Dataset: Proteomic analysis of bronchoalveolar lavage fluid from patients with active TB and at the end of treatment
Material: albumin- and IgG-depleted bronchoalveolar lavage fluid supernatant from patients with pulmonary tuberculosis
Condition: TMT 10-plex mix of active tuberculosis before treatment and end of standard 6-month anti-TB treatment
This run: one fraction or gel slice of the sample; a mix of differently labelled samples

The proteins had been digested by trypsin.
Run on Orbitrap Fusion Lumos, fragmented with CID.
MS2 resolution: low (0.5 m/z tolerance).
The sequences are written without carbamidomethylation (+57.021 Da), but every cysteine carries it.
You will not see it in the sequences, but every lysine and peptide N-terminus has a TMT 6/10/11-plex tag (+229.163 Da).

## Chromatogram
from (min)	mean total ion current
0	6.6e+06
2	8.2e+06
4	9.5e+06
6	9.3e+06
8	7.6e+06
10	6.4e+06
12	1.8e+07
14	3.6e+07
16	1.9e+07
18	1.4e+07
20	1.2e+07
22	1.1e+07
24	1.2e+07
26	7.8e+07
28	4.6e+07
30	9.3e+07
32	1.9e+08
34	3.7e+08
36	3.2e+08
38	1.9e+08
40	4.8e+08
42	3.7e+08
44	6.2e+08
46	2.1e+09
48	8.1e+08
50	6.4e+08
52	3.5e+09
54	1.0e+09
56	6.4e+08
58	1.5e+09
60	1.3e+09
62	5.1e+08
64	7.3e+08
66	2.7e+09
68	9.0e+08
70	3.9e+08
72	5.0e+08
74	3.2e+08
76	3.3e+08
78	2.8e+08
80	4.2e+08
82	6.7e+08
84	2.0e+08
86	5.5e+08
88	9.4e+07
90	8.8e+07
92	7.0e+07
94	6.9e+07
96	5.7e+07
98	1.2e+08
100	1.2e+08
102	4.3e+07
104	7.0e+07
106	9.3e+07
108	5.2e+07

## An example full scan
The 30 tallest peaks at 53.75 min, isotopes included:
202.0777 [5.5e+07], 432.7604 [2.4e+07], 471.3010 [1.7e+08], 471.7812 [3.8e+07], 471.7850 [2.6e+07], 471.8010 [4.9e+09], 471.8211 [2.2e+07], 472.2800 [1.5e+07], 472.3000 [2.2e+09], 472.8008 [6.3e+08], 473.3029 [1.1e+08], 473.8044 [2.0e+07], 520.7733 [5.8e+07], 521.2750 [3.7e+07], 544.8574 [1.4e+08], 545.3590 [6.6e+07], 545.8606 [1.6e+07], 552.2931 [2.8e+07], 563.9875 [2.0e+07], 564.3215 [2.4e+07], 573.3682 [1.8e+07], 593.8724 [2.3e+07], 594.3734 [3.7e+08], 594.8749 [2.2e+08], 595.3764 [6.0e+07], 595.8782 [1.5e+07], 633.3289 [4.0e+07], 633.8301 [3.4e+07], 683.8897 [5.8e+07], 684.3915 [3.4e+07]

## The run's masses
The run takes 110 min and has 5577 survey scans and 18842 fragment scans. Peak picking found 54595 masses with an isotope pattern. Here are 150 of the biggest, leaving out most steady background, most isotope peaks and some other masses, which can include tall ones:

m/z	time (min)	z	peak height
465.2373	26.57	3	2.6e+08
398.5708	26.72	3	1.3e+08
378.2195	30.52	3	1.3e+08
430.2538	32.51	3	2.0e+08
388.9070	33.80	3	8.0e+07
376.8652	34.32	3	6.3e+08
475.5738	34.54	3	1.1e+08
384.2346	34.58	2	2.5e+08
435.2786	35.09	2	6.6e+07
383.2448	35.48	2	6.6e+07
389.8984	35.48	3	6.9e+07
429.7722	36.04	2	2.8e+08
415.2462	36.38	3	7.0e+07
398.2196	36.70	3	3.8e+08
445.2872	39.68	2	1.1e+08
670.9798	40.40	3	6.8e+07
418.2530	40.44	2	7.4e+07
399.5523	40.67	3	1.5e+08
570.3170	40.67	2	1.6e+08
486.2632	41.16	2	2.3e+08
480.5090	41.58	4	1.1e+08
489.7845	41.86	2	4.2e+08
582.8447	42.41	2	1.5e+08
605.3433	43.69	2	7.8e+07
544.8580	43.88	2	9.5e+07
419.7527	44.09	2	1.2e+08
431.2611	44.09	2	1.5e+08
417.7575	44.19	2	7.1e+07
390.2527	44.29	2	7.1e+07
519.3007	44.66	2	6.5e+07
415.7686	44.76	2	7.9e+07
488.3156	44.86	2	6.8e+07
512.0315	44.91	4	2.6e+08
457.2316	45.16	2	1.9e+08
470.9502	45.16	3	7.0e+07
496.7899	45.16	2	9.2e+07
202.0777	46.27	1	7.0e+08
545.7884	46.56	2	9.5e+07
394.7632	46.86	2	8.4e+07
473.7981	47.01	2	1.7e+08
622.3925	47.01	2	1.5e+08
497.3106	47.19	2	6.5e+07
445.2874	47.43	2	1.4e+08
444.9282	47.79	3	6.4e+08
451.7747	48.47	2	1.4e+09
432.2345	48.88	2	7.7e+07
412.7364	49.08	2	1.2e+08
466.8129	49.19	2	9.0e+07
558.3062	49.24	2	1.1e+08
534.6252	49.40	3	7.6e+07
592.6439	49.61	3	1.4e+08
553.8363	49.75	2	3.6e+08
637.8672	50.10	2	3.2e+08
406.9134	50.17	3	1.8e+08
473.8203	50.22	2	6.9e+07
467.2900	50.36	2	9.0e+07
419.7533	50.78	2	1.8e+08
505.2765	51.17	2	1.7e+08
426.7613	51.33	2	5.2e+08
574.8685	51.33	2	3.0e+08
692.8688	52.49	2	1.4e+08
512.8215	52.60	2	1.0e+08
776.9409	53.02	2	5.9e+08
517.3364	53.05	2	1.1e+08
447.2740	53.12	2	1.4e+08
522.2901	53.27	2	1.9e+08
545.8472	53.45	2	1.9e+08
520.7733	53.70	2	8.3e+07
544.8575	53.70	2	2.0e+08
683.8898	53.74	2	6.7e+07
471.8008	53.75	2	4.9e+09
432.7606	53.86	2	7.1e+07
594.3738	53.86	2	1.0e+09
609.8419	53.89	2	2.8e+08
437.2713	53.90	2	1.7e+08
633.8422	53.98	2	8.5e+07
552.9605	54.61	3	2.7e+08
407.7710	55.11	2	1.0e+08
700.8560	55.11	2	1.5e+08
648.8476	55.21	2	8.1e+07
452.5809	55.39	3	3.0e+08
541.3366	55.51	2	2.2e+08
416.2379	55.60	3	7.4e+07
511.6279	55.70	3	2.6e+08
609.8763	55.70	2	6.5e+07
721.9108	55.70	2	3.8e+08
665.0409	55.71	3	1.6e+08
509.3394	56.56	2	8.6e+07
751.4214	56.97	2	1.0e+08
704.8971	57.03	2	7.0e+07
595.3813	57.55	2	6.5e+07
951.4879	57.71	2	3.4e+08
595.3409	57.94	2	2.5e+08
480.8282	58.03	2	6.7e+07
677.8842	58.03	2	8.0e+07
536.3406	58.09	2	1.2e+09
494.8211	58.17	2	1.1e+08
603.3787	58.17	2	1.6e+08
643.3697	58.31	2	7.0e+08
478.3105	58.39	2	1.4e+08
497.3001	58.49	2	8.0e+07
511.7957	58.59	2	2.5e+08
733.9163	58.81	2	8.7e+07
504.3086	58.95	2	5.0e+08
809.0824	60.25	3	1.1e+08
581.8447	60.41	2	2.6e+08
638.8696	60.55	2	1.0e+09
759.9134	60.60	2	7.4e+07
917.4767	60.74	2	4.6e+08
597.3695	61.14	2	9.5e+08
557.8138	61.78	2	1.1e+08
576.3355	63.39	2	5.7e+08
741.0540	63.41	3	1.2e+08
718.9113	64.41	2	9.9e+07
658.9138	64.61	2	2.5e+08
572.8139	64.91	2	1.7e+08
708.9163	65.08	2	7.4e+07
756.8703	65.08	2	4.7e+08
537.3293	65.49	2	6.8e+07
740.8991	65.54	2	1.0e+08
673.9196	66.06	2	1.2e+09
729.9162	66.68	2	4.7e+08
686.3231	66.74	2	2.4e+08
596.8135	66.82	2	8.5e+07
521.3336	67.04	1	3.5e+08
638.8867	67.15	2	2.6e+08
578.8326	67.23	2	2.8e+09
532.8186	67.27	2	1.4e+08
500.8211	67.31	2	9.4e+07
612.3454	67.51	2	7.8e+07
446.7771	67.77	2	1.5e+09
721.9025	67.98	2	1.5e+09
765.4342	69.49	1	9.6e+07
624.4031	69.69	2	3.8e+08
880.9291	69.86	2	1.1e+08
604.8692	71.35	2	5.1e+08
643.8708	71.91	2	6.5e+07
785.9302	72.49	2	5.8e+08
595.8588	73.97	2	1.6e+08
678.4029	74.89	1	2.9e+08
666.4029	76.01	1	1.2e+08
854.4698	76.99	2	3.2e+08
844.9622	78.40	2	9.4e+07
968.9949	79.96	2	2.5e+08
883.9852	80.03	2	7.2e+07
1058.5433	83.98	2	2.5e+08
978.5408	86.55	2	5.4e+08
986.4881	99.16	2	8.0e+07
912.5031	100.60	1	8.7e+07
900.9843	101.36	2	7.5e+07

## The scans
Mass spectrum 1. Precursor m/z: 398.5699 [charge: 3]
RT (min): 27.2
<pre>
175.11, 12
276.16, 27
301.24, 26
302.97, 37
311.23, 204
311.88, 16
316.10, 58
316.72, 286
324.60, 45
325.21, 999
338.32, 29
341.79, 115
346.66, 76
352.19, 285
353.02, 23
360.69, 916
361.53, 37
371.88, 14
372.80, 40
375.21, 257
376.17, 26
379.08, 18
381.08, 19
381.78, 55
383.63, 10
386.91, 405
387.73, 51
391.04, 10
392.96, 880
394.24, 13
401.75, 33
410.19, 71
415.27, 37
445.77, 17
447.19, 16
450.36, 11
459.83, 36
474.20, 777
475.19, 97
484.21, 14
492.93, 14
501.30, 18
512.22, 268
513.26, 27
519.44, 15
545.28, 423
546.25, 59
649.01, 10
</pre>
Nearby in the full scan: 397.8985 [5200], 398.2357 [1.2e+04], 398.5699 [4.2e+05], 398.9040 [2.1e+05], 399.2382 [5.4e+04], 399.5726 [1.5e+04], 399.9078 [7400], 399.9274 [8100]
First choice: APNHAVVTR 0.99
From: Serotransferrin (TF, P02787)
What each peak is:
<pre>
175.11, 12 unassigned
276.16, 27 y2
301.24, 26 b1
302.97, 37 unassigned
311.23, 204 unassigned
311.88, 16 unassigned
316.10, 58 unassigned
316.72, 286 unassigned
324.60, 45 unassigned
325.21, 999 b4++
338.32, 29 unassigned
341.79, 115 y6++
346.66, 76 unassigned
352.19, 285 b5-NH3++ or b5-H2O++
353.02, 23 unassigned
360.69, 916 b5++
361.53, 37 unassigned
371.88, 14 unassigned
372.80, 40 unassigned
375.21, 257 y3
376.17, 26 y3 isotope
379.08, 18 unassigned
381.08, 19 unassigned
381.78, 55 unassigned
383.63, 10 unassigned
386.91, 405 unassigned
387.73, 51 unassigned
391.04, 10 unassigned
392.96, 880 parent-H2O+++
394.24, 13 unassigned
401.75, 33 unassigned
410.19, 71 b6++
415.27, 37 unassigned
445.77, 17 unassigned
447.19, 16 unassigned
450.36, 11 unassigned
459.83, 36 b7++
474.20, 777 y4
475.19, 97 y4 isotope
484.21, 14 unassigned
492.93, 14 unassigned
501.30, 18 unassigned
512.22, 268 b3
513.26, 27 b3 isotope
519.44, 15 unassigned
545.28, 423 y5
546.25, 59 y5 isotope
649.01, 10 unassigned
</pre>

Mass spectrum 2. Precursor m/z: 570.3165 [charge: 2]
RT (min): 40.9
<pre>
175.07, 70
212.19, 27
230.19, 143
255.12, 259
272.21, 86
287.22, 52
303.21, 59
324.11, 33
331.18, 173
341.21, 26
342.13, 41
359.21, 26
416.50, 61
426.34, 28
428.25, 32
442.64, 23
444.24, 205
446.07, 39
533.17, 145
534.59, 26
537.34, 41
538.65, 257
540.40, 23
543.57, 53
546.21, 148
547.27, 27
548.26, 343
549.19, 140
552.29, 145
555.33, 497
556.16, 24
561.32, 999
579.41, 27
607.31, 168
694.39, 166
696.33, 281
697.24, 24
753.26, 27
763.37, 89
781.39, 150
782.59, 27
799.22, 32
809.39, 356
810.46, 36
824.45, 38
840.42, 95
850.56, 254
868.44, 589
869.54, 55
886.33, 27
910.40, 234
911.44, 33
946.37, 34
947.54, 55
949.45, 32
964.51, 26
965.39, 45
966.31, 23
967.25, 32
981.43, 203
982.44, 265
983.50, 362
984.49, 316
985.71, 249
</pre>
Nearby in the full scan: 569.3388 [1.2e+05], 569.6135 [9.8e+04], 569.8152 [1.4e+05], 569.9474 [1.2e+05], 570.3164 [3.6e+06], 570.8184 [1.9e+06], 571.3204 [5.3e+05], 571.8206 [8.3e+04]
First choice: TLYSSSPR 0.99
From: Plasma protease C1 inhibitor (SERPING1, P05155)
What each peak is:
<pre>
175.07, 70 y1
212.19, 27 unassigned
230.19, 143 unassigned
255.12, 259 y2-NH3
272.21, 86 y2
287.22, 52 unassigned
303.21, 59 a1
324.11, 33 unassigned
331.18, 173 b1
341.21, 26 y3-H2O
342.13, 41 y3-NH3
359.21, 26 y3
416.50, 61 unassigned
426.34, 28 b2-H2O
428.25, 32 y4-H2O
442.64, 23 unassigned
444.24, 205 b2
446.07, 39 unassigned
533.17, 145 y5
534.59, 26 unassigned
537.34, 41 unassigned
538.65, 257 unassigned
540.40, 23 unassigned
543.57, 53 unassigned
546.21, 148 unassigned
547.27, 27 unassigned
548.26, 343 unassigned
549.19, 140 unassigned
552.29, 145 unassigned
555.33, 497 unassigned
556.16, 24 unassigned
561.32, 999 parent-H2O++
579.41, 27 a3
607.31, 168 b3
694.39, 166 b4
696.33, 281 y6
697.24, 24 y6 isotope
753.26, 27 unassigned
763.37, 89 b5-H2O
781.39, 150 b5
782.59, 27 b5 isotope
799.22, 32 unassigned
809.39, 356 y7
810.46, 36 y7 isotope
824.45, 38 unassigned
840.42, 95 a6
850.56, 254 unassigned
868.44, 589 b6
869.54, 55 b6 isotope
886.33, 27 unassigned
910.40, 234 unassigned
911.44, 33 unassigned
946.37, 34 unassigned
947.54, 55 b7-H2O
949.45, 32 unassigned
964.51, 26 unassigned
965.39, 45 b7
966.31, 23 b7 isotope
967.25, 32 unassigned
981.43, 203 unassigned
982.44, 265 unassigned
983.50, 362 unassigned
984.49, 316 unassigned
985.71, 249 unassigned
</pre>

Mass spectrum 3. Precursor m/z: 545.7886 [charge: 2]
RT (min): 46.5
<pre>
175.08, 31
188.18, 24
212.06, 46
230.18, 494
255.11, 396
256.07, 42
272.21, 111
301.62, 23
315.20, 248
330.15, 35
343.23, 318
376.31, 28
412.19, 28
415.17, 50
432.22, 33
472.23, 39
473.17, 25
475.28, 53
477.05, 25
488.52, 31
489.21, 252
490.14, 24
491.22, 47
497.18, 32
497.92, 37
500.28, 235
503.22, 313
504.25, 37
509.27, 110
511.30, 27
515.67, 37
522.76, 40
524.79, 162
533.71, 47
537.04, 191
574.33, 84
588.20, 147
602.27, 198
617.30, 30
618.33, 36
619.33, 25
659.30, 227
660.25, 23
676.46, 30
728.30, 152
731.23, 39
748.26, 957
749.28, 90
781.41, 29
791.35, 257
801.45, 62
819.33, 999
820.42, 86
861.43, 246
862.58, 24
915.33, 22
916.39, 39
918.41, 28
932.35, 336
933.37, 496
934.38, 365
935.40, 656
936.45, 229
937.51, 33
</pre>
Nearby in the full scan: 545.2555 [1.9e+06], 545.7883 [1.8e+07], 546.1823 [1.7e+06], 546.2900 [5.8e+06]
First choice: ICVGCPR 0.99
From: Kininogen-1 (KNG1, P01042)
What each peak is:
<pre>
175.08, 31 y1
188.18, 24 unassigned
212.06, 46 unassigned
230.18, 494 unassigned
255.11, 396 y2-NH3
256.07, 42 unassigned
272.21, 111 y2
301.62, 23 unassigned
315.20, 248 a1
330.15, 35 unassigned
343.23, 318 b1
376.31, 28 unassigned
412.19, 28 unassigned
415.17, 50 y3-NH3
432.22, 33 y3
472.23, 39 y4-NH3
473.17, 25 unassigned
475.28, 53 a2
477.05, 25 unassigned
488.52, 31 unassigned
489.21, 252 y4
490.14, 24 y4 isotope
491.22, 47 unassigned
497.18, 32 unassigned
497.92, 37 unassigned
500.28, 235 unassigned
503.22, 313 b2
504.25, 37 b2 isotope
509.27, 110 unassigned
511.30, 27 unassigned
515.67, 37 unassigned
522.76, 40 unassigned
524.79, 162 unassigned
533.71, 47 unassigned
537.04, 191 parent-H2O++
574.33, 84 a3
588.20, 147 y5
602.27, 198 b3
617.30, 30 unassigned
618.33, 36 unassigned
619.33, 25 unassigned
659.30, 227 b4
660.25, 23 b4 isotope
676.46, 30 unassigned
728.30, 152 unassigned
731.23, 39 y6-NH3
748.26, 957 y6
749.28, 90 y6 isotope
781.41, 29 unassigned
791.35, 257 a5
801.45, 62 unassigned
819.33, 999 b5
820.42, 86 b5 isotope
861.43, 246 unassigned
862.58, 24 unassigned
915.33, 22 unassigned
916.39, 39 b6
918.41, 28 unassigned
932.35, 336 unassigned
933.37, 496 unassigned
934.38, 365 unassigned
935.40, 656 unassigned
936.45, 229 unassigned
937.51, 33 unassigned
</pre>

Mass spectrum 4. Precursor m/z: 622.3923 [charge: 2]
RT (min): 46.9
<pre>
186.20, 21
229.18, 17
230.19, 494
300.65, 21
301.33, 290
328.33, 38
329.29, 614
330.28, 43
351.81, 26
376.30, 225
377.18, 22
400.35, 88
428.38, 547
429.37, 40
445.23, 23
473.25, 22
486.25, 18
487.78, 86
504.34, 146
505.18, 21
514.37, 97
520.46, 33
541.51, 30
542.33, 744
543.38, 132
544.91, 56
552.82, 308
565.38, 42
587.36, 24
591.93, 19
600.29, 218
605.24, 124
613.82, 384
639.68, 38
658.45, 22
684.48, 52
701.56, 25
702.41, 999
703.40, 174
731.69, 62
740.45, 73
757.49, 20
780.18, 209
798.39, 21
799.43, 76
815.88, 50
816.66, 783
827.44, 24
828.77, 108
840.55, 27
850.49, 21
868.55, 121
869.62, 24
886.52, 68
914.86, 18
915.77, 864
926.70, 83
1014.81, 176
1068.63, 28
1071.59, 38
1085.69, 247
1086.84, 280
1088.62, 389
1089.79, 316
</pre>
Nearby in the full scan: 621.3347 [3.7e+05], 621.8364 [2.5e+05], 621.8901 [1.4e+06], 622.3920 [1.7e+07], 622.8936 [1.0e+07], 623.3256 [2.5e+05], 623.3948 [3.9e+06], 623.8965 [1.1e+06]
First choice: VVNPTQK 0.99
From: Alpha-1-antitrypsin (SERPINA1, P01009) (or a close relative)
What each peak is:
<pre>
186.20, 21 unassigned
229.18, 17 unassigned
230.19, 494 unassigned
300.65, 21 unassigned
301.33, 290 a1
328.33, 38 unassigned
329.29, 614 b1
330.28, 43 unassigned
351.81, 26 y4++
376.30, 225 y1
377.18, 22 y1 isotope
400.35, 88 a2
428.38, 547 b2
429.37, 40 b2 isotope
445.23, 23 unassigned
473.25, 22 unassigned
486.25, 18 unassigned
487.78, 86 unassigned
504.34, 146 y2
505.18, 21 y2 isotope
514.37, 97 a3
520.46, 33 unassigned
541.51, 30 unassigned
542.33, 744 b3
543.38, 132 b3 isotope
544.91, 56 unassigned
552.82, 308 unassigned
565.38, 42 unassigned
587.36, 24 y3-H2O
591.93, 19 unassigned
600.29, 218 unassigned
605.24, 124 y3
613.82, 384 parent-H2O++
639.68, 38 unassigned
658.45, 22 unassigned
684.48, 52 y4-H2O
701.56, 25 unassigned
702.41, 999 y4
703.40, 174 y4 isotope
731.69, 62 unassigned
740.45, 73 b5
757.49, 20 unassigned
780.18, 209 unassigned
798.39, 21 unassigned
799.43, 76 y5-NH3
815.88, 50 unassigned
816.66, 783 y5
827.44, 24 unassigned
828.77, 108 unassigned
840.55, 27 a6
850.49, 21 b6-H2O
868.55, 121 b6
869.62, 24 b6 isotope
886.52, 68 unassigned
914.86, 18 unassigned
915.77, 864 y6
926.70, 83 unassigned
1014.81, 176 unassigned
1068.63, 28 unassigned
1071.59, 38 unassigned
1085.69, 247 unassigned
1086.84, 280 unassigned
1088.62, 389 unassigned
1089.79, 316 unassigned
</pre>

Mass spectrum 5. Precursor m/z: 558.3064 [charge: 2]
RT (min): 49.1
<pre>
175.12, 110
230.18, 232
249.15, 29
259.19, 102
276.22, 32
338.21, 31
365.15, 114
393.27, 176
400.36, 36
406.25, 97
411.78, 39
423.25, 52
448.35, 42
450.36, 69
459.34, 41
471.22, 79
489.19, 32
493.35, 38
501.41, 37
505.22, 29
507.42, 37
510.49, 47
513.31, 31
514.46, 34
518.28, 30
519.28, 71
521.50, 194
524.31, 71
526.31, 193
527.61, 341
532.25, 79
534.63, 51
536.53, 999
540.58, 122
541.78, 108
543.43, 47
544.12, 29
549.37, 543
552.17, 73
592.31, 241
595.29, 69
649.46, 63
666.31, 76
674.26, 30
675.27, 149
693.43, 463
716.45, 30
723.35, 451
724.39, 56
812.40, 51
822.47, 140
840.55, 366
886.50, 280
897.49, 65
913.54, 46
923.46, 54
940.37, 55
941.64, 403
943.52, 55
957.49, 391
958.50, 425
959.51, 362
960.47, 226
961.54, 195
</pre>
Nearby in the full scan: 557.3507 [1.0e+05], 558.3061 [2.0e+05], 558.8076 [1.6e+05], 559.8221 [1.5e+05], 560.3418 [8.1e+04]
First choice: YGAATFTR 0.99
From: Alpha-2-macroglobulin (A2M, P01023) (or a close relative)
What each peak is:
<pre>
175.12, 110 y1
230.18, 232 unassigned
249.15, 29 unassigned
259.19, 102 y2-NH3
276.22, 32 y2
338.21, 31 unassigned
365.15, 114 a1
393.27, 176 b1
400.36, 36 unassigned
406.25, 97 y3-NH3
411.78, 39 unassigned
423.25, 52 y3
448.35, 42 unassigned
450.36, 69 b2
459.34, 41 unassigned
471.22, 79 unassigned
489.19, 32 unassigned
493.35, 38 a3
501.41, 37 unassigned
505.22, 29 unassigned
507.42, 37 unassigned
510.49, 47 unassigned
513.31, 31 unassigned
514.46, 34 unassigned
518.28, 30 unassigned
519.28, 71 unassigned
521.50, 194 b3
524.31, 71 y4
526.31, 193 unassigned
527.61, 341 unassigned
532.25, 79 unassigned
534.63, 51 unassigned
536.53, 999 unassigned
540.58, 122 unassigned
541.78, 108 unassigned
543.43, 47 unassigned
544.12, 29 unassigned
549.37, 543 parent-H2O++
552.17, 73 unassigned
592.31, 241 b4
595.29, 69 y5
649.46, 63 y6-NH3
666.31, 76 y6
674.26, 30 unassigned
675.27, 149 b5-H2O
693.43, 463 b5
716.45, 30 unassigned
723.35, 451 y7
724.39, 56 y7 isotope
812.40, 51 unassigned
822.47, 140 b6-H2O
840.55, 366 b6
886.50, 280 unassigned
897.49, 65 unassigned
913.54, 46 a7
923.46, 54 b7-H2O
940.37, 55 unassigned
941.64, 403 b7
943.52, 55 unassigned
957.49, 391 unassigned
958.50, 425 unassigned
959.51, 362 unassigned
960.47, 226 unassigned
961.54, 195 unassigned
</pre>

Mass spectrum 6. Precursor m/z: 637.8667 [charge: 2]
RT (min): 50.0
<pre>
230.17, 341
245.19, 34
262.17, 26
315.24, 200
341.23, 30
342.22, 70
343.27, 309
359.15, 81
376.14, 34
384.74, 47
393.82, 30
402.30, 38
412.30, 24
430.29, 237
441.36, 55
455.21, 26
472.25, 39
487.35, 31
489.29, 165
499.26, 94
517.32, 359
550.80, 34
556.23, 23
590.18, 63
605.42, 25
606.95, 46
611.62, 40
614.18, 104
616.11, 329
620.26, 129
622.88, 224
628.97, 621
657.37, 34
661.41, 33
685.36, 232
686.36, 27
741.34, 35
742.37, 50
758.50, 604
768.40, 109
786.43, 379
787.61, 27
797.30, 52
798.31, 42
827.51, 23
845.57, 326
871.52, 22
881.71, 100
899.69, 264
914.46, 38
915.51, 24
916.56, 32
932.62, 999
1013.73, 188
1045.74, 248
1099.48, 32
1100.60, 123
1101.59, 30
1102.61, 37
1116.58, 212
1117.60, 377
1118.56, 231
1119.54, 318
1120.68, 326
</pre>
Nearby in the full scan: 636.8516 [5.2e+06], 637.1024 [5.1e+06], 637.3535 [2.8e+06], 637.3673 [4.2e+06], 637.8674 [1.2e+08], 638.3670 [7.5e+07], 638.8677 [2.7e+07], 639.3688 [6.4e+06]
First choice: LSSPATLNSR 0.99
From: Trypsin (P00761, Sus scrofa), a common contaminant
What each peak is:
<pre>
230.17, 341 unassigned
245.19, 34 y2-NH3
262.17, 26 y2
315.24, 200 a1
341.23, 30 unassigned
342.22, 70 unassigned
343.27, 309 b1
359.15, 81 y3-NH3
376.14, 34 y3
384.74, 47 unassigned
393.82, 30 unassigned
402.30, 38 a2
412.30, 24 b2-H2O
430.29, 237 b2
441.36, 55 unassigned
455.21, 26 unassigned
472.25, 39 y4-NH3
487.35, 31 unassigned
489.29, 165 y4 or a3
499.26, 94 b3-H2O
517.32, 359 b3
550.80, 34 unassigned
556.23, 23 unassigned
590.18, 63 unassigned
605.42, 25 unassigned
606.95, 46 unassigned
611.62, 40 unassigned
614.18, 104 b4
616.11, 329 unassigned
620.26, 129 unassigned
622.88, 224 unassigned
628.97, 621 parent-H2O++
657.37, 34 unassigned
661.41, 33 y6
685.36, 232 b5
686.36, 27 b5 isotope
741.34, 35 y7-NH3
742.37, 50 unassigned
758.50, 604 y7
768.40, 109 b6-H2O
786.43, 379 b6
787.61, 27 b6 isotope
797.30, 52 unassigned
798.31, 42 unassigned
827.51, 23 y8-H2O
845.57, 326 y8
871.52, 22 a7
881.71, 100 unassigned
899.69, 264 b7
914.46, 38 y9-H2O
915.51, 24 unassigned
916.56, 32 unassigned
932.62, 999 y9
1013.73, 188 b8
1045.74, 248 unassigned
1099.48, 32 unassigned
1100.60, 123 b9
1101.59, 30 b9 isotope
1102.61, 37 unassigned
1116.58, 212 unassigned
1117.60, 377 unassigned
1118.56, 231 unassigned
1119.54, 318 unassigned
1120.68, 326 unassigned
</pre>

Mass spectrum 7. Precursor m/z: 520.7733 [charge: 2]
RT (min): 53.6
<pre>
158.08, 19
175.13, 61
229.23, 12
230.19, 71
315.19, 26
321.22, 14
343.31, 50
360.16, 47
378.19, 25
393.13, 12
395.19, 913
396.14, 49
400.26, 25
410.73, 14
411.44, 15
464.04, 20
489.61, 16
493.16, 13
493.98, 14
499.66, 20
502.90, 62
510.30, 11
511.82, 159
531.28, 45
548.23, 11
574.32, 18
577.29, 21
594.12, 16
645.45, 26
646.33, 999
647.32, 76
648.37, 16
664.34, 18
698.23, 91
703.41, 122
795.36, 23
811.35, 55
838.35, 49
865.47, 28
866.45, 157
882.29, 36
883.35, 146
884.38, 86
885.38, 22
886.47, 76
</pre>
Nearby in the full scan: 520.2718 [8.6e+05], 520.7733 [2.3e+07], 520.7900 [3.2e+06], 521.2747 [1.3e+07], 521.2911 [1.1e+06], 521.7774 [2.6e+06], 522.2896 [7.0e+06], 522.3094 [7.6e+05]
First choice: LGMDGYR 0.99
From: Lysozyme C (LYZ, P61626)
What each peak is:
<pre>
158.08, 19 unassigned
175.13, 61 y1
229.23, 12 unassigned
230.19, 71 unassigned
315.19, 26 a1
321.22, 14 unassigned
343.31, 50 b1
360.16, 47 unassigned
378.19, 25 y3-NH3
393.13, 12 unassigned
395.19, 913 y3
396.14, 49 y3 isotope
400.26, 25 b2
410.73, 14 unassigned
411.44, 15 unassigned
464.04, 20 unassigned
489.61, 16 unassigned
493.16, 13 unassigned
493.98, 14 unassigned
499.66, 20 unassigned
502.90, 62 unassigned
510.30, 11 unassigned
511.82, 159 parent-H2O++
531.28, 45 b3
548.23, 11 unassigned
574.32, 18 unassigned
577.29, 21 unassigned
594.12, 16 unassigned
645.45, 26 unassigned
646.33, 999 b4
647.32, 76 b4 isotope
648.37, 16 unassigned
664.34, 18 unassigned
698.23, 91 y6
703.41, 122 b5
795.36, 23 unassigned
811.35, 55 unassigned
838.35, 49 a6
865.47, 28 unassigned
866.45, 157 b6
882.29, 36 unassigned
883.35, 146 unassigned
884.38, 86 unassigned
885.38, 22 unassigned
886.47, 76 unassigned
</pre>

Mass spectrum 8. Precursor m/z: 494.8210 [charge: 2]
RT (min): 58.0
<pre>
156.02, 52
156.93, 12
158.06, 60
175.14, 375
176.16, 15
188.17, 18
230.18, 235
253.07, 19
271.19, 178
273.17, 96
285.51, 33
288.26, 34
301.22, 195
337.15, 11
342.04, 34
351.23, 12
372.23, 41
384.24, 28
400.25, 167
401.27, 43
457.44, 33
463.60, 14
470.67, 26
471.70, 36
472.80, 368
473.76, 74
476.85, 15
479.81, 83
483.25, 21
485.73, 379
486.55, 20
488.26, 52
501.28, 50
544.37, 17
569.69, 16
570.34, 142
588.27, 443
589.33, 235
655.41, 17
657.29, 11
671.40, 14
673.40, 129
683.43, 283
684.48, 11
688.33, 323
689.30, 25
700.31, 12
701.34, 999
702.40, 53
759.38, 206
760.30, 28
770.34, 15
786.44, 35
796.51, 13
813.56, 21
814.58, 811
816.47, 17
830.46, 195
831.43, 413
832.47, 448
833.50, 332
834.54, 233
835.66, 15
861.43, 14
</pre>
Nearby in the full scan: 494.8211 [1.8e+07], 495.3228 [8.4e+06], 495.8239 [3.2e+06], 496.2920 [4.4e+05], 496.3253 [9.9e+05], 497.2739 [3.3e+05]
First choice: AVTSILR 0.99
From: Immunoglobulin alpha-2 heavy chain (P0DOX2) (or a close relative)
What each peak is:
<pre>
156.02, 52 unassigned
156.93, 12 unassigned
158.06, 60 y1-NH3
175.14, 375 y1
176.16, 15 unassigned
188.17, 18 unassigned
230.18, 235 unassigned
253.07, 19 unassigned
271.19, 178 y2-NH3
273.17, 96 a1
285.51, 33 unassigned
288.26, 34 y2
301.22, 195 b1
337.15, 11 unassigned
342.04, 34 unassigned
351.23, 12 unassigned
372.23, 41 a2
384.24, 28 y3-NH3
400.25, 167 b2
401.27, 43 unassigned
457.44, 33 unassigned
463.60, 14 unassigned
470.67, 26 unassigned
471.70, 36 unassigned
472.80, 368 unassigned
473.76, 74 unassigned
476.85, 15 unassigned
479.81, 83 unassigned
483.25, 21 b3-H2O
485.73, 379 parent-H2O++
486.55, 20 unassigned
488.26, 52 y4
501.28, 50 b3
544.37, 17 unassigned
569.69, 16 unassigned
570.34, 142 b4-H2O
588.27, 443 b4
589.33, 235 unassigned
655.41, 17 unassigned
657.29, 11 unassigned
671.40, 14 unassigned
673.40, 129 a5
683.43, 283 b5-H2O
684.48, 11 b5-H2O isotope
688.33, 323 y6
689.30, 25 y6 isotope
700.31, 12 unassigned
701.34, 999 b5
702.40, 53 b5 isotope
759.38, 206 unassigned
760.30, 28 unassigned
770.34, 15 unassigned
786.44, 35 a6
796.51, 13 unassigned
813.56, 21 unassigned
814.58, 811 b6
816.47, 17 unassigned
830.46, 195 unassigned
831.43, 413 unassigned
832.47, 448 unassigned
833.50, 332 unassigned
834.54, 233 unassigned
835.66, 15 unassigned
861.43, 14 unassigned
</pre>

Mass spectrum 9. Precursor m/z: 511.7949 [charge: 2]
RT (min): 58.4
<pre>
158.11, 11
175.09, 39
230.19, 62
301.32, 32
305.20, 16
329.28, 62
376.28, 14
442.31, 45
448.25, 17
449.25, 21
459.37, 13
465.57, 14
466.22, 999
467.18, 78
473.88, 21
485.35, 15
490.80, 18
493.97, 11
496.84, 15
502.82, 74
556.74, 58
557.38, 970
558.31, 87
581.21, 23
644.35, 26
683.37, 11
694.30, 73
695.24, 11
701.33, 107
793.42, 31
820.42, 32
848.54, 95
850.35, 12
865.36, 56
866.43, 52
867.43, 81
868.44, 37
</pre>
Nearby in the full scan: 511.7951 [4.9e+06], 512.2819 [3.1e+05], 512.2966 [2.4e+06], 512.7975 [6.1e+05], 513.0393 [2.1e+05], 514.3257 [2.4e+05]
First choice: VLDSGFR 0.99
From: Polymeric immunoglobulin receptor (PIGR, P01833)
What each peak is:
<pre>
158.11, 11 unassigned
175.09, 39 y1
230.19, 62 unassigned
301.32, 32 a1
305.20, 16 unassigned
329.28, 62 b1
376.28, 14 unassigned
442.31, 45 b2
448.25, 17 y4-H2O
449.25, 21 y4-NH3
459.37, 13 unassigned
465.57, 14 unassigned
466.22, 999 y4
467.18, 78 y4 isotope
473.88, 21 unassigned
485.35, 15 unassigned
490.80, 18 unassigned
493.97, 11 unassigned
496.84, 15 unassigned
502.82, 74 parent-H2O++
556.74, 58 unassigned
557.38, 970 b3
558.31, 87 b3 isotope
581.21, 23 y5
644.35, 26 b4
683.37, 11 b5-H2O
694.30, 73 y6
695.24, 11 y6 isotope
701.33, 107 b5
793.42, 31 unassigned
820.42, 32 a6
848.54, 95 b6
850.35, 12 unassigned
865.36, 56 unassigned
866.43, 52 unassigned
867.43, 81 unassigned
868.44, 37 unassigned
</pre>

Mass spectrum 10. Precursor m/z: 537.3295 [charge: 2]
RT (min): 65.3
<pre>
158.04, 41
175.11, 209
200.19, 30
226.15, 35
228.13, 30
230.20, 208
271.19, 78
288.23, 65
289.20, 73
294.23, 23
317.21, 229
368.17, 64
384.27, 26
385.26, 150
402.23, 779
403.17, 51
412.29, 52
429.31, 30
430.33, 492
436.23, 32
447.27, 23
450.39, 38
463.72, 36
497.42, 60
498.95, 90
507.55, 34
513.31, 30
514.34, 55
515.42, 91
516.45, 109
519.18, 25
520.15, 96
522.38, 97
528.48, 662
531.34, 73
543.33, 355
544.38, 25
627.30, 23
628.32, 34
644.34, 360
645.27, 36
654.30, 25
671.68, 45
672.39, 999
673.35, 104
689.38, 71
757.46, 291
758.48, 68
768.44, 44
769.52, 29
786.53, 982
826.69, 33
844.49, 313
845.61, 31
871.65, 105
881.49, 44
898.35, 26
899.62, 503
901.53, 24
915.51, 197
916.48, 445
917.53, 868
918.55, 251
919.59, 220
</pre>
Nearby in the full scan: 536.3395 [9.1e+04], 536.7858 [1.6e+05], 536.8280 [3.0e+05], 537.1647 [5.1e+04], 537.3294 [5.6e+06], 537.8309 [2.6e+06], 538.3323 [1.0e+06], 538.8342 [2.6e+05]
First choice: SILENLR 0.99
From: Fibrinogen beta chain (FGB, P02675)
What each peak is:
<pre>
158.04, 41 y1-NH3
175.11, 209 y1
200.19, 30 unassigned
226.15, 35 unassigned
228.13, 30 unassigned
230.20, 208 unassigned
271.19, 78 y2-NH3
288.23, 65 y2
289.20, 73 a1
294.23, 23 unassigned
317.21, 229 b1
368.17, 64 unassigned
384.27, 26 y3-H2O
385.26, 150 y3-NH3
402.23, 779 y3
403.17, 51 y3 isotope
412.29, 52 b2-H2O
429.31, 30 unassigned
430.33, 492 b2
436.23, 32 unassigned
447.27, 23 unassigned
450.39, 38 unassigned
463.72, 36 unassigned
497.42, 60 unassigned
498.95, 90 unassigned
507.55, 34 unassigned
513.31, 30 y4-H2O
514.34, 55 y4-NH3
515.42, 91 a3
516.45, 109 unassigned
519.18, 25 unassigned
520.15, 96 unassigned
522.38, 97 unassigned
528.48, 662 parent-H2O++
531.34, 73 y4
543.33, 355 b3
544.38, 25 b3 isotope
627.30, 23 y5-NH3
628.32, 34 unassigned
644.34, 360 y5
645.27, 36 y5 isotope
654.30, 25 b4-H2O
671.68, 45 unassigned
672.39, 999 b4
673.35, 104 b4 isotope
689.38, 71 unassigned
757.46, 291 y6
758.48, 68 unassigned
768.44, 44 b5-H2O
769.52, 29 unassigned
786.53, 982 b5
826.69, 33 unassigned
844.49, 313 unassigned
845.61, 31 unassigned
871.65, 105 unassigned
881.49, 44 b6-H2O
898.35, 26 unassigned
899.62, 503 b6
901.53, 24 unassigned
915.51, 197 unassigned
916.48, 445 unassigned
917.53, 868 unassigned
918.55, 251 unassigned
919.59, 220 unassigned
</pre>

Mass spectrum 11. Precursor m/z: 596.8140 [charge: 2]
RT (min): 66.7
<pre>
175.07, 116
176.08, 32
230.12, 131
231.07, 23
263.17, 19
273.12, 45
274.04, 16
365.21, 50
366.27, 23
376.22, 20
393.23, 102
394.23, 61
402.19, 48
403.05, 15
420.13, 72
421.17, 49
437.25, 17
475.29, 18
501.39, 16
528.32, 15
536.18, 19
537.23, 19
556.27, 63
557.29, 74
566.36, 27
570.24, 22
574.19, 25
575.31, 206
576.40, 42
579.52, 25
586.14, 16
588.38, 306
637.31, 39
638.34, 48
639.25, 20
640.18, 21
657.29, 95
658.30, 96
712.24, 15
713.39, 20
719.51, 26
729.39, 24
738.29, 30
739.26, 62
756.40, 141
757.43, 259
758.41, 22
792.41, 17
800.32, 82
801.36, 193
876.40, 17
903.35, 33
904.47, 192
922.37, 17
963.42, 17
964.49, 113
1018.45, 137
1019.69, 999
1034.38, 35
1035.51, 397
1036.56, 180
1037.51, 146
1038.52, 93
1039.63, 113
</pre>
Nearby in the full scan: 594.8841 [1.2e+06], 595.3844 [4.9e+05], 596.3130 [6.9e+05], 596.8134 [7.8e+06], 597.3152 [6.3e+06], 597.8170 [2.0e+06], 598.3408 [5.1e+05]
First choice: YYTVFDR 0.99
From: Cathepsin D (CTSD, P07339)
What each peak is:
<pre>
175.07, 116 y1
176.08, 32 unassigned
230.12, 131 unassigned
231.07, 23 unassigned
263.17, 19 unassigned
273.12, 45 y2-NH3
274.04, 16 unassigned
365.21, 50 a1
366.27, 23 unassigned
376.22, 20 unassigned
393.23, 102 b1
394.23, 61 unassigned
402.19, 48 unassigned
403.05, 15 unassigned
420.13, 72 y3-NH3
421.17, 49 unassigned
437.25, 17 unassigned
475.29, 18 unassigned
501.39, 16 unassigned
528.32, 15 unassigned
536.18, 19 unassigned
537.23, 19 unassigned
556.27, 63 b2
557.29, 74 unassigned
566.36, 27 unassigned
570.24, 22 unassigned
574.19, 25 unassigned
575.31, 206 unassigned
576.40, 42 unassigned
579.52, 25 unassigned
586.14, 16 unassigned
588.38, 306 unassigned
637.31, 39 y5
638.34, 48 unassigned
639.25, 20 unassigned
640.18, 21 unassigned
657.29, 95 b3
658.30, 96 unassigned
712.24, 15 unassigned
713.39, 20 unassigned
719.51, 26 unassigned
729.39, 24 unassigned
738.29, 30 b4-H2O
739.26, 62 unassigned
756.40, 141 b4
757.43, 259 unassigned
758.41, 22 unassigned
792.41, 17 unassigned
800.32, 82 y6
801.36, 193 unassigned
876.40, 17 unassigned
903.35, 33 b5
904.47, 192 unassigned
922.37, 17 unassigned
963.42, 17 unassigned
964.49, 113 unassigned
1018.45, 137 b6
1019.69, 999 unassigned
1034.38, 35 unassigned
1035.51, 397 unassigned
1036.56, 180 unassigned
1037.51, 146 unassigned
1038.52, 93 unassigned
1039.63, 113 unassigned
</pre>

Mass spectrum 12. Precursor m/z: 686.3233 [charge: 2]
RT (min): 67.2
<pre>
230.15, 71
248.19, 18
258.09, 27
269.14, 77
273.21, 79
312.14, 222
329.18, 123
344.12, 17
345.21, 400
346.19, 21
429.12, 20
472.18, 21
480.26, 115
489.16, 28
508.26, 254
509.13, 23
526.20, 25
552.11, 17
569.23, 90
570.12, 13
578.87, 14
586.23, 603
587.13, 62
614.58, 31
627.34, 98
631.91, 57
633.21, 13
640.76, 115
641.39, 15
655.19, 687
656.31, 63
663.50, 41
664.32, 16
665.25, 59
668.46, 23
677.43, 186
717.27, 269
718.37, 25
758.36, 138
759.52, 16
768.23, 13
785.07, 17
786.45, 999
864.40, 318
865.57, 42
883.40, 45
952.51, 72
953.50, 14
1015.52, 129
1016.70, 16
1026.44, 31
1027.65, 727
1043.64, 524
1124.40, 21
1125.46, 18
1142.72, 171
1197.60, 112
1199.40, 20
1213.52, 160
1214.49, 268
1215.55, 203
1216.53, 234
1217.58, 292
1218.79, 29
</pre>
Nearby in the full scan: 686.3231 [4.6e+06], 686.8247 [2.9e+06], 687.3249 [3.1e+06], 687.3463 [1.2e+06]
First choice: DYFMPCPGR 0.99
From: Hemopexin (HPX, P02790)
What each peak is:
<pre>
230.15, 71 unassigned
248.19, 18 unassigned
258.09, 27 unassigned
269.14, 77 unassigned
273.21, 79 unassigned
312.14, 222 y3-NH3
329.18, 123 y3
344.12, 17 unassigned
345.21, 400 b1
346.19, 21 unassigned
429.12, 20 unassigned
472.18, 21 y4-NH3
480.26, 115 a2
489.16, 28 y4
508.26, 254 b2
509.13, 23 b2 isotope
526.20, 25 unassigned
552.11, 17 unassigned
569.23, 90 y5-NH3
570.12, 13 y5-NH3 isotope
578.87, 14 unassigned
586.23, 603 y5
587.13, 62 y5 isotope
614.58, 31 unassigned
627.34, 98 a3
631.91, 57 unassigned
633.21, 13 unassigned
640.76, 115 unassigned
641.39, 15 unassigned
655.19, 687 b3
656.31, 63 b3 isotope
663.50, 41 unassigned
664.32, 16 unassigned
665.25, 59 unassigned
668.46, 23 unassigned
677.43, 186 parent-H2O++
717.27, 269 y6
718.37, 25 y6 isotope
758.36, 138 a4
759.52, 16 unassigned
768.23, 13 unassigned
785.07, 17 unassigned
786.45, 999 b4
864.40, 318 y7
865.57, 42 unassigned
883.40, 45 b5
952.51, 72 unassigned
953.50, 14 unassigned
1015.52, 129 a6
1016.70, 16 unassigned
1026.44, 31 b6-NH3
1027.65, 727 y8
1043.64, 524 b6
1124.40, 21 unassigned
1125.46, 18 unassigned
1142.72, 171 unassigned
1197.60, 112 b8
1199.40, 20 unassigned
1213.52, 160 unassigned
1214.49, 268 unassigned
1215.55, 203 unassigned
1216.53, 234 unassigned
1217.58, 292 unassigned
1218.79, 29 unassigned
</pre>

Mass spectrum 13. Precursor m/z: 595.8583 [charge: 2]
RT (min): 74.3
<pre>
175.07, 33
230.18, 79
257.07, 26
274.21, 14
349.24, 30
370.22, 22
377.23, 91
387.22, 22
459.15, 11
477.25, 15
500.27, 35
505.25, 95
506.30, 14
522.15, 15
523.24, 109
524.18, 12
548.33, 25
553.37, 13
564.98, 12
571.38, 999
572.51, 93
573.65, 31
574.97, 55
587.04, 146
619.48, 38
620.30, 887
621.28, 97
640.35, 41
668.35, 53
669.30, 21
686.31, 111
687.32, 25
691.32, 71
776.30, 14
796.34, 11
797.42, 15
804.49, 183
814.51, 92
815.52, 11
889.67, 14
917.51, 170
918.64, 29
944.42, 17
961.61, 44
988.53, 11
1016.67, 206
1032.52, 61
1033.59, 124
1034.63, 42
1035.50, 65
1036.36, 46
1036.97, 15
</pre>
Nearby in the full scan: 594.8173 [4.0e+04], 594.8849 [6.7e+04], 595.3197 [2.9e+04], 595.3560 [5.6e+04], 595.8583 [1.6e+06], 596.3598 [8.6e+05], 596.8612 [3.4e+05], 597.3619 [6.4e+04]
First choice: FQN(+0.98)ALLVR 0.50; FQN(+0.98)ALIVR 0.50
From: Albumin (ALB, P02768)
What each peak is for the first candidate:
<pre>
175.07, 33 y1
230.18, 79 unassigned
257.07, 26 y2-NH3
274.21, 14 y2
349.24, 30 a1
370.22, 22 y3-NH3
377.23, 91 b1
387.22, 22 y3
459.15, 11 unassigned
477.25, 15 a2
500.27, 35 y4
505.25, 95 b2
506.30, 14 b2 isotope
522.15, 15 unassigned
523.24, 109 unassigned
524.18, 12 unassigned
548.33, 25 unassigned
553.37, 13 unassigned
564.98, 12 unassigned
571.38, 999 y5
572.51, 93 y5 isotope
573.65, 31 unassigned
574.97, 55 unassigned
587.04, 146 parent-H2O++
619.48, 38 unassigned
620.30, 887 b3
621.28, 97 b3 isotope
640.35, 41 unassigned
668.35, 53 y6-H2O
669.30, 21 unassigned
686.31, 111 y6
687.32, 25 y6 isotope
691.32, 71 b4
776.30, 14 unassigned
796.34, 11 unassigned
797.42, 15 unassigned
804.49, 183 b5
814.51, 92 y7
815.52, 11 y7 isotope
889.67, 14 unassigned
917.51, 170 b6
918.64, 29 b6 isotope
944.42, 17 unassigned
961.61, 44 unassigned
988.53, 11 unassigned
1016.67, 206 b7
1032.52, 61 unassigned
1033.59, 124 unassigned
1034.63, 42 unassigned
1035.50, 65 unassigned
1036.36, 46 unassigned
1036.97, 15 unassigned
</pre>

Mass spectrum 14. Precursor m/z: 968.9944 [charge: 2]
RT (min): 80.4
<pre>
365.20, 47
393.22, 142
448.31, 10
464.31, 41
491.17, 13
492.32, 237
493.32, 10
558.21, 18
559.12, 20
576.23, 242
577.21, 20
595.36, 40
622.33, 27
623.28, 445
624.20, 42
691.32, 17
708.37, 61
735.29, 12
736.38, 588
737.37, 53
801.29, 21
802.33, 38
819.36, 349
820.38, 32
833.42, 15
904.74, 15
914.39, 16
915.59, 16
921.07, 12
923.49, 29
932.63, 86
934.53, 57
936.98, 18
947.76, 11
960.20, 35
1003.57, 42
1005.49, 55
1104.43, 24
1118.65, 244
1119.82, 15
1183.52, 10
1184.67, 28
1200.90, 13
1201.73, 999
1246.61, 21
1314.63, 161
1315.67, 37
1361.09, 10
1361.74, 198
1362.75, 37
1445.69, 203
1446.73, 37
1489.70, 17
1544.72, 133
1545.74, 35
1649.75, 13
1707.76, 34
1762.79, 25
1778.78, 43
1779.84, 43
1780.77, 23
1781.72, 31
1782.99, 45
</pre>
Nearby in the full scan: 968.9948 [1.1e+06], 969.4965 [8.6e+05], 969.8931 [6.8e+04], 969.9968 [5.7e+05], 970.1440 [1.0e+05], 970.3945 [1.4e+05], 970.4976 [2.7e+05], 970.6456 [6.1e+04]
First choice: YVMLPVADQDQCIR 0.99
From: Haptoglobin (HP, P00738)
What each peak is:
<pre>
365.20, 47 a1
393.22, 142 b1
448.31, 10 y3
464.31, 41 a2
491.17, 13 unassigned
492.32, 237 b2
493.32, 10 b2 isotope
558.21, 18 unassigned
559.12, 20 unassigned
576.23, 242 y4
577.21, 20 y4 isotope
595.36, 40 a3
622.33, 27 unassigned
623.28, 445 b3
624.20, 42 b3 isotope
691.32, 17 y5
708.37, 61 a4
735.29, 12 unassigned
736.38, 588 b4
737.37, 53 b4 isotope
801.29, 21 y6-H2O
802.33, 38 y6-NH3
819.36, 349 y6
820.38, 32 y6 isotope
833.42, 15 unassigned
904.74, 15 unassigned
914.39, 16 unassigned
915.59, 16 unassigned
921.07, 12 unassigned
923.49, 29 unassigned
932.63, 86 b6
934.53, 57 y7
936.98, 18 unassigned
947.76, 11 unassigned
960.20, 35 parent-H2O++
1003.57, 42 b7
1005.49, 55 y8
1104.43, 24 y9
1118.65, 244 b8
1119.82, 15 b8 isotope
1183.52, 10 y10-H2O
1184.67, 28 y10-NH3
1200.90, 13 unassigned
1201.73, 999 y10
1246.61, 21 b9
1314.63, 161 y11
1315.67, 37 y11 isotope
1361.09, 10 unassigned
1361.74, 198 b10
1362.75, 37 b10 isotope
1445.69, 203 y12
1446.73, 37 y12 isotope
1489.70, 17 b11
1544.72, 133 y13
1545.74, 35 y13 isotope
1649.75, 13 b12
1707.76, 34 unassigned
1762.79, 25 b13
1778.78, 43 unassigned
1779.84, 43 unassigned
1780.77, 23 unassigned
1781.72, 31 unassigned
1782.99, 45 unassigned
</pre>

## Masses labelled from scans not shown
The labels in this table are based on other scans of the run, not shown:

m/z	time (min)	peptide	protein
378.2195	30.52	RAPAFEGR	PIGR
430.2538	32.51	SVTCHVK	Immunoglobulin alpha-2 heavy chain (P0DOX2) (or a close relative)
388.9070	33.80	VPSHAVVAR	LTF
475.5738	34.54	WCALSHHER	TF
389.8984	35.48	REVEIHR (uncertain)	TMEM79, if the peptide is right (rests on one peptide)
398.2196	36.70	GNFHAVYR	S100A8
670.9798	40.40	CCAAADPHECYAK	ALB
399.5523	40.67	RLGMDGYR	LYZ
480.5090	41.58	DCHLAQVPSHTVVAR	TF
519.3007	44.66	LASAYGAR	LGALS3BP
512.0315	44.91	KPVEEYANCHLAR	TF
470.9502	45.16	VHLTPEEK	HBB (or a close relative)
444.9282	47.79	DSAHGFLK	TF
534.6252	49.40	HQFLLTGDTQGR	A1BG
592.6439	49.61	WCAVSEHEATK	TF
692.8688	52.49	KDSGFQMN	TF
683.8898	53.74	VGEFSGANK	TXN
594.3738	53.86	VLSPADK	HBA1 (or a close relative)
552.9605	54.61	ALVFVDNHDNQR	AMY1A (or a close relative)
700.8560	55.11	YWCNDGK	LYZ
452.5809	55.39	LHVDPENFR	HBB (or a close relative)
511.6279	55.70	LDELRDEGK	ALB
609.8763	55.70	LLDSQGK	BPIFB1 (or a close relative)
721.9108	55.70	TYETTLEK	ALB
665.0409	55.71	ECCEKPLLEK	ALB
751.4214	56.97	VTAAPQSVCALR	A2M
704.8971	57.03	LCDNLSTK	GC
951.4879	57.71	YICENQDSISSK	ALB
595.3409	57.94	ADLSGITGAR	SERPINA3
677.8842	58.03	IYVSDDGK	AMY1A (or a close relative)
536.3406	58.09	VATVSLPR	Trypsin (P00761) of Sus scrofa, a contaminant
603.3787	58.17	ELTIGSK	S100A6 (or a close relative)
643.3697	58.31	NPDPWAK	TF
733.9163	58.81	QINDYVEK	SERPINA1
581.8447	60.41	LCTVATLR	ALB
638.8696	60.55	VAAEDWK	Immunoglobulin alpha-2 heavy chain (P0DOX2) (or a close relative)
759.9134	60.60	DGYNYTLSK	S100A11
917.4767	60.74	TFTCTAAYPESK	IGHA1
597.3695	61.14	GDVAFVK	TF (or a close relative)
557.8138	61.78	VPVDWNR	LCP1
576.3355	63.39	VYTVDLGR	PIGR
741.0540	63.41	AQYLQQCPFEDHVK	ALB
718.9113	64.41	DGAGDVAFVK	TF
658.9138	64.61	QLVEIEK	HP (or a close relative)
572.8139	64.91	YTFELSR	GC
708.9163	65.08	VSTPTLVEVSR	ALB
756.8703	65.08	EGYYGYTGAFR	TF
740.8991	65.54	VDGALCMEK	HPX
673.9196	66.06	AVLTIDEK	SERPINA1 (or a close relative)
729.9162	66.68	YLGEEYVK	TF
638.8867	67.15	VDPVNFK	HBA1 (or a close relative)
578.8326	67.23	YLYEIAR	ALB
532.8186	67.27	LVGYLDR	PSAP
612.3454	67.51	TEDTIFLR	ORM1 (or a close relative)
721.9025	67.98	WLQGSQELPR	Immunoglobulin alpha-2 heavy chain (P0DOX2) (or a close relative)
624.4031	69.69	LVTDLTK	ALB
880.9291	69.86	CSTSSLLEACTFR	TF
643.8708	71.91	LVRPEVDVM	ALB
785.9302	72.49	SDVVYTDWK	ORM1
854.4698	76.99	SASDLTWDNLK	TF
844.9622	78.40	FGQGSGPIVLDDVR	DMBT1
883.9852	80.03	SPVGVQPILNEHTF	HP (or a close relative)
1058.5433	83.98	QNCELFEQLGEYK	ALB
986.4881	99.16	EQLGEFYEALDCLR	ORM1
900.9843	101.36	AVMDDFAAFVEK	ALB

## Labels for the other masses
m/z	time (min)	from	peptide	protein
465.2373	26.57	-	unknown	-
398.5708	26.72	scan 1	APNHAVVTR	TF
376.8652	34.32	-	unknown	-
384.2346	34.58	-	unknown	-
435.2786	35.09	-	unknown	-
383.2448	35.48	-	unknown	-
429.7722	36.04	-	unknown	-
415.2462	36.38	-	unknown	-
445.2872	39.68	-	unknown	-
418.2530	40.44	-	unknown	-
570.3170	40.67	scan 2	TLYSSSPR	SERPING1
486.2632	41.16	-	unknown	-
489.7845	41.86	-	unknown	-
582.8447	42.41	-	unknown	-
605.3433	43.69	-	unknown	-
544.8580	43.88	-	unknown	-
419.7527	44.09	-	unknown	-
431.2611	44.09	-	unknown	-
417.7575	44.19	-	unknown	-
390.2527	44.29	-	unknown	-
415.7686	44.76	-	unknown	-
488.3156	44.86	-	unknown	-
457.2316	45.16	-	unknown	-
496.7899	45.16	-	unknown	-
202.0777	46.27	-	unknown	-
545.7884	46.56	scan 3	ICVGCPR	KNG1
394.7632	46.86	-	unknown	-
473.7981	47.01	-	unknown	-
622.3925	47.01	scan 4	VVNPTQK	SERPINA1 (or a close relative)
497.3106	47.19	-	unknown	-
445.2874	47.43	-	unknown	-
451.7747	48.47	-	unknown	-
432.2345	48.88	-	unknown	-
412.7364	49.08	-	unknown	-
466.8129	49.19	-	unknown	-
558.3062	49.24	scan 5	YGAATFTR	A2M (or a close relative)
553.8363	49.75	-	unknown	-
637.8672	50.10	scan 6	LSSPATLNSR	Trypsin (P00761) of Sus scrofa, a contaminant
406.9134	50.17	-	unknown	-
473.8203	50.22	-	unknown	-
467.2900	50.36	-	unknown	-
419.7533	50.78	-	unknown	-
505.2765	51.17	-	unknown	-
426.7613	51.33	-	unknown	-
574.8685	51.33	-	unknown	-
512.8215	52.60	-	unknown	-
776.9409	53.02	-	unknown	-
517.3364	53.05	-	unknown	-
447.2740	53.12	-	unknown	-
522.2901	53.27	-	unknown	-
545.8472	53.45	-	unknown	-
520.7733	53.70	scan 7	LGMDGYR	LYZ
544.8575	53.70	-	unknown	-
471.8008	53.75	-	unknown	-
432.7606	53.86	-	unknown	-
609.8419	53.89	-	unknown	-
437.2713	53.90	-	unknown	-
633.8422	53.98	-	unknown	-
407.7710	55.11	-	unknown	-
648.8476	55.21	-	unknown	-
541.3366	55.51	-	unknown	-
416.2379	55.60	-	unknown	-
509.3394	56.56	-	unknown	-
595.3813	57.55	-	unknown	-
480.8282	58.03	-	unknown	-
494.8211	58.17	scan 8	AVTSILR	Immunoglobulin alpha-2 heavy chain (P0DOX2) (or a close relative)
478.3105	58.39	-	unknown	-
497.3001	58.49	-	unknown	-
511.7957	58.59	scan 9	VLDSGFR	PIGR
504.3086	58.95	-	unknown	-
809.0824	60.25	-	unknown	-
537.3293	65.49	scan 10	SILENLR	FGB
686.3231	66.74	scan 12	DYFMPCPGR	HPX
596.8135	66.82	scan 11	YYTVFDR	CTSD
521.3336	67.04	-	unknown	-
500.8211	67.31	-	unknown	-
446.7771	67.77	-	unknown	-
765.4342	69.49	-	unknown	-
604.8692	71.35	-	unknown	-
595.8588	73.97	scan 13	FQN(+0.98)ALLVR (I or L uncertain)	ALB
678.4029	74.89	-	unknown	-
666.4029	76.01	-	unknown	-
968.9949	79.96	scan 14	YVMLPVADQDQCIR	HP
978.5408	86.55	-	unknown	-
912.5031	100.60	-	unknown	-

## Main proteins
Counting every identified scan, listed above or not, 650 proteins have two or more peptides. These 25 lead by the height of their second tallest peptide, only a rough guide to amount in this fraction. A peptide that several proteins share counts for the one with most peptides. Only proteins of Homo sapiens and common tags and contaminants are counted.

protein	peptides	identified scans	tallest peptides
Albumin (ALB, P02768)	123	321	2.8e+09 2.2e+09 8.4e+08
Immunoglobulin alpha-2 heavy chain (P0DOX2)	40	73	1.5e+09 1.0e+09 2.0e+08
Serotransferrin (TF, P02787)	87	203	9.5e+08 7.2e+08 7.0e+08
Trypsin (P00761, Sus scrofa), a common contaminant	10	19	1.2e+09 3.2e+08 9.2e+06
Hemoglobin subunit alpha (HBA1, P69905)	13	29	1.0e+09 2.6e+08 7.0e+07
Polymeric immunoglobulin receptor (PIGR, P01833)	50	81	5.7e+08 2.5e+08 1.4e+08
Haptoglobin (HP, P00738)	37	63	2.5e+08 2.5e+08 7.2e+07
Alpha-1-antitrypsin (SERPINA1, P01009)	49	102	1.2e+09 1.5e+08 8.7e+07
Lysozyme C (LYZ, P61626)	13	26	1.5e+08 1.5e+08 8.3e+07
Alpha-2-macroglobulin (A2M, P01023)	73	96	1.1e+08 1.0e+08 2.8e+07
Hemopexin (HPX, P02790)	34	67	2.4e+08 1.0e+08 6.4e+07
Alpha-amylase 1A (AMY1A, P0DUB6)	38	65	2.7e+08 8.0e+07 5.2e+07
Alpha-1-acid glycoprotein 1 (ORM1, P02763)	17	44	5.8e+08 8.0e+07 7.8e+07
Vitamin D-binding protein (GC, P02774)	29	40	1.7e+08 7.0e+07 6.2e+07
Hemoglobin subunit beta (HBB, P68871)	14	25	3.0e+08 7.0e+07 5.6e+07
Plastin-2 (LCP1, P13796)	36	57	1.1e+08 5.6e+07 4.7e+07
Cathepsin D (CTSD, P07339)	12	19	8.5e+07 5.6e+07 5.1e+07
Protein S100-A8 (S100A8, P05109)	5	14	3.8e+08 5.2e+07 1.3e+07
Scavenger receptor cysteine-rich domain-containing protein DMBT1 (DMBT1, Q9UGM3)	25	31	9.4e+07 4.5e+07 3.0e+07
Antithrombin-III (SERPINC1, P01008)	22	26	6.0e+07 4.5e+07 2.0e+07
Immunoglobulin heavy constant alpha 1 (IGHA1, P01876)	18	33	4.6e+08 4.4e+07 1.6e+07
Lactotransferrin (LTF, P02788)	31	38	8.0e+07 4.3e+07 2.6e+07
Alpha-1-antichymotrypsin (SERPINA3, P01011)	20	33	2.5e+08 4.1e+07 8.5e+06
Galectin-3-binding protein (LGALS3BP, Q08380)	19	25	6.5e+07 3.8e+07 1.7e+07
Kininogen-1 (KNG1, P01042)	15	19	9.5e+07 3.5e+07 1.3e+07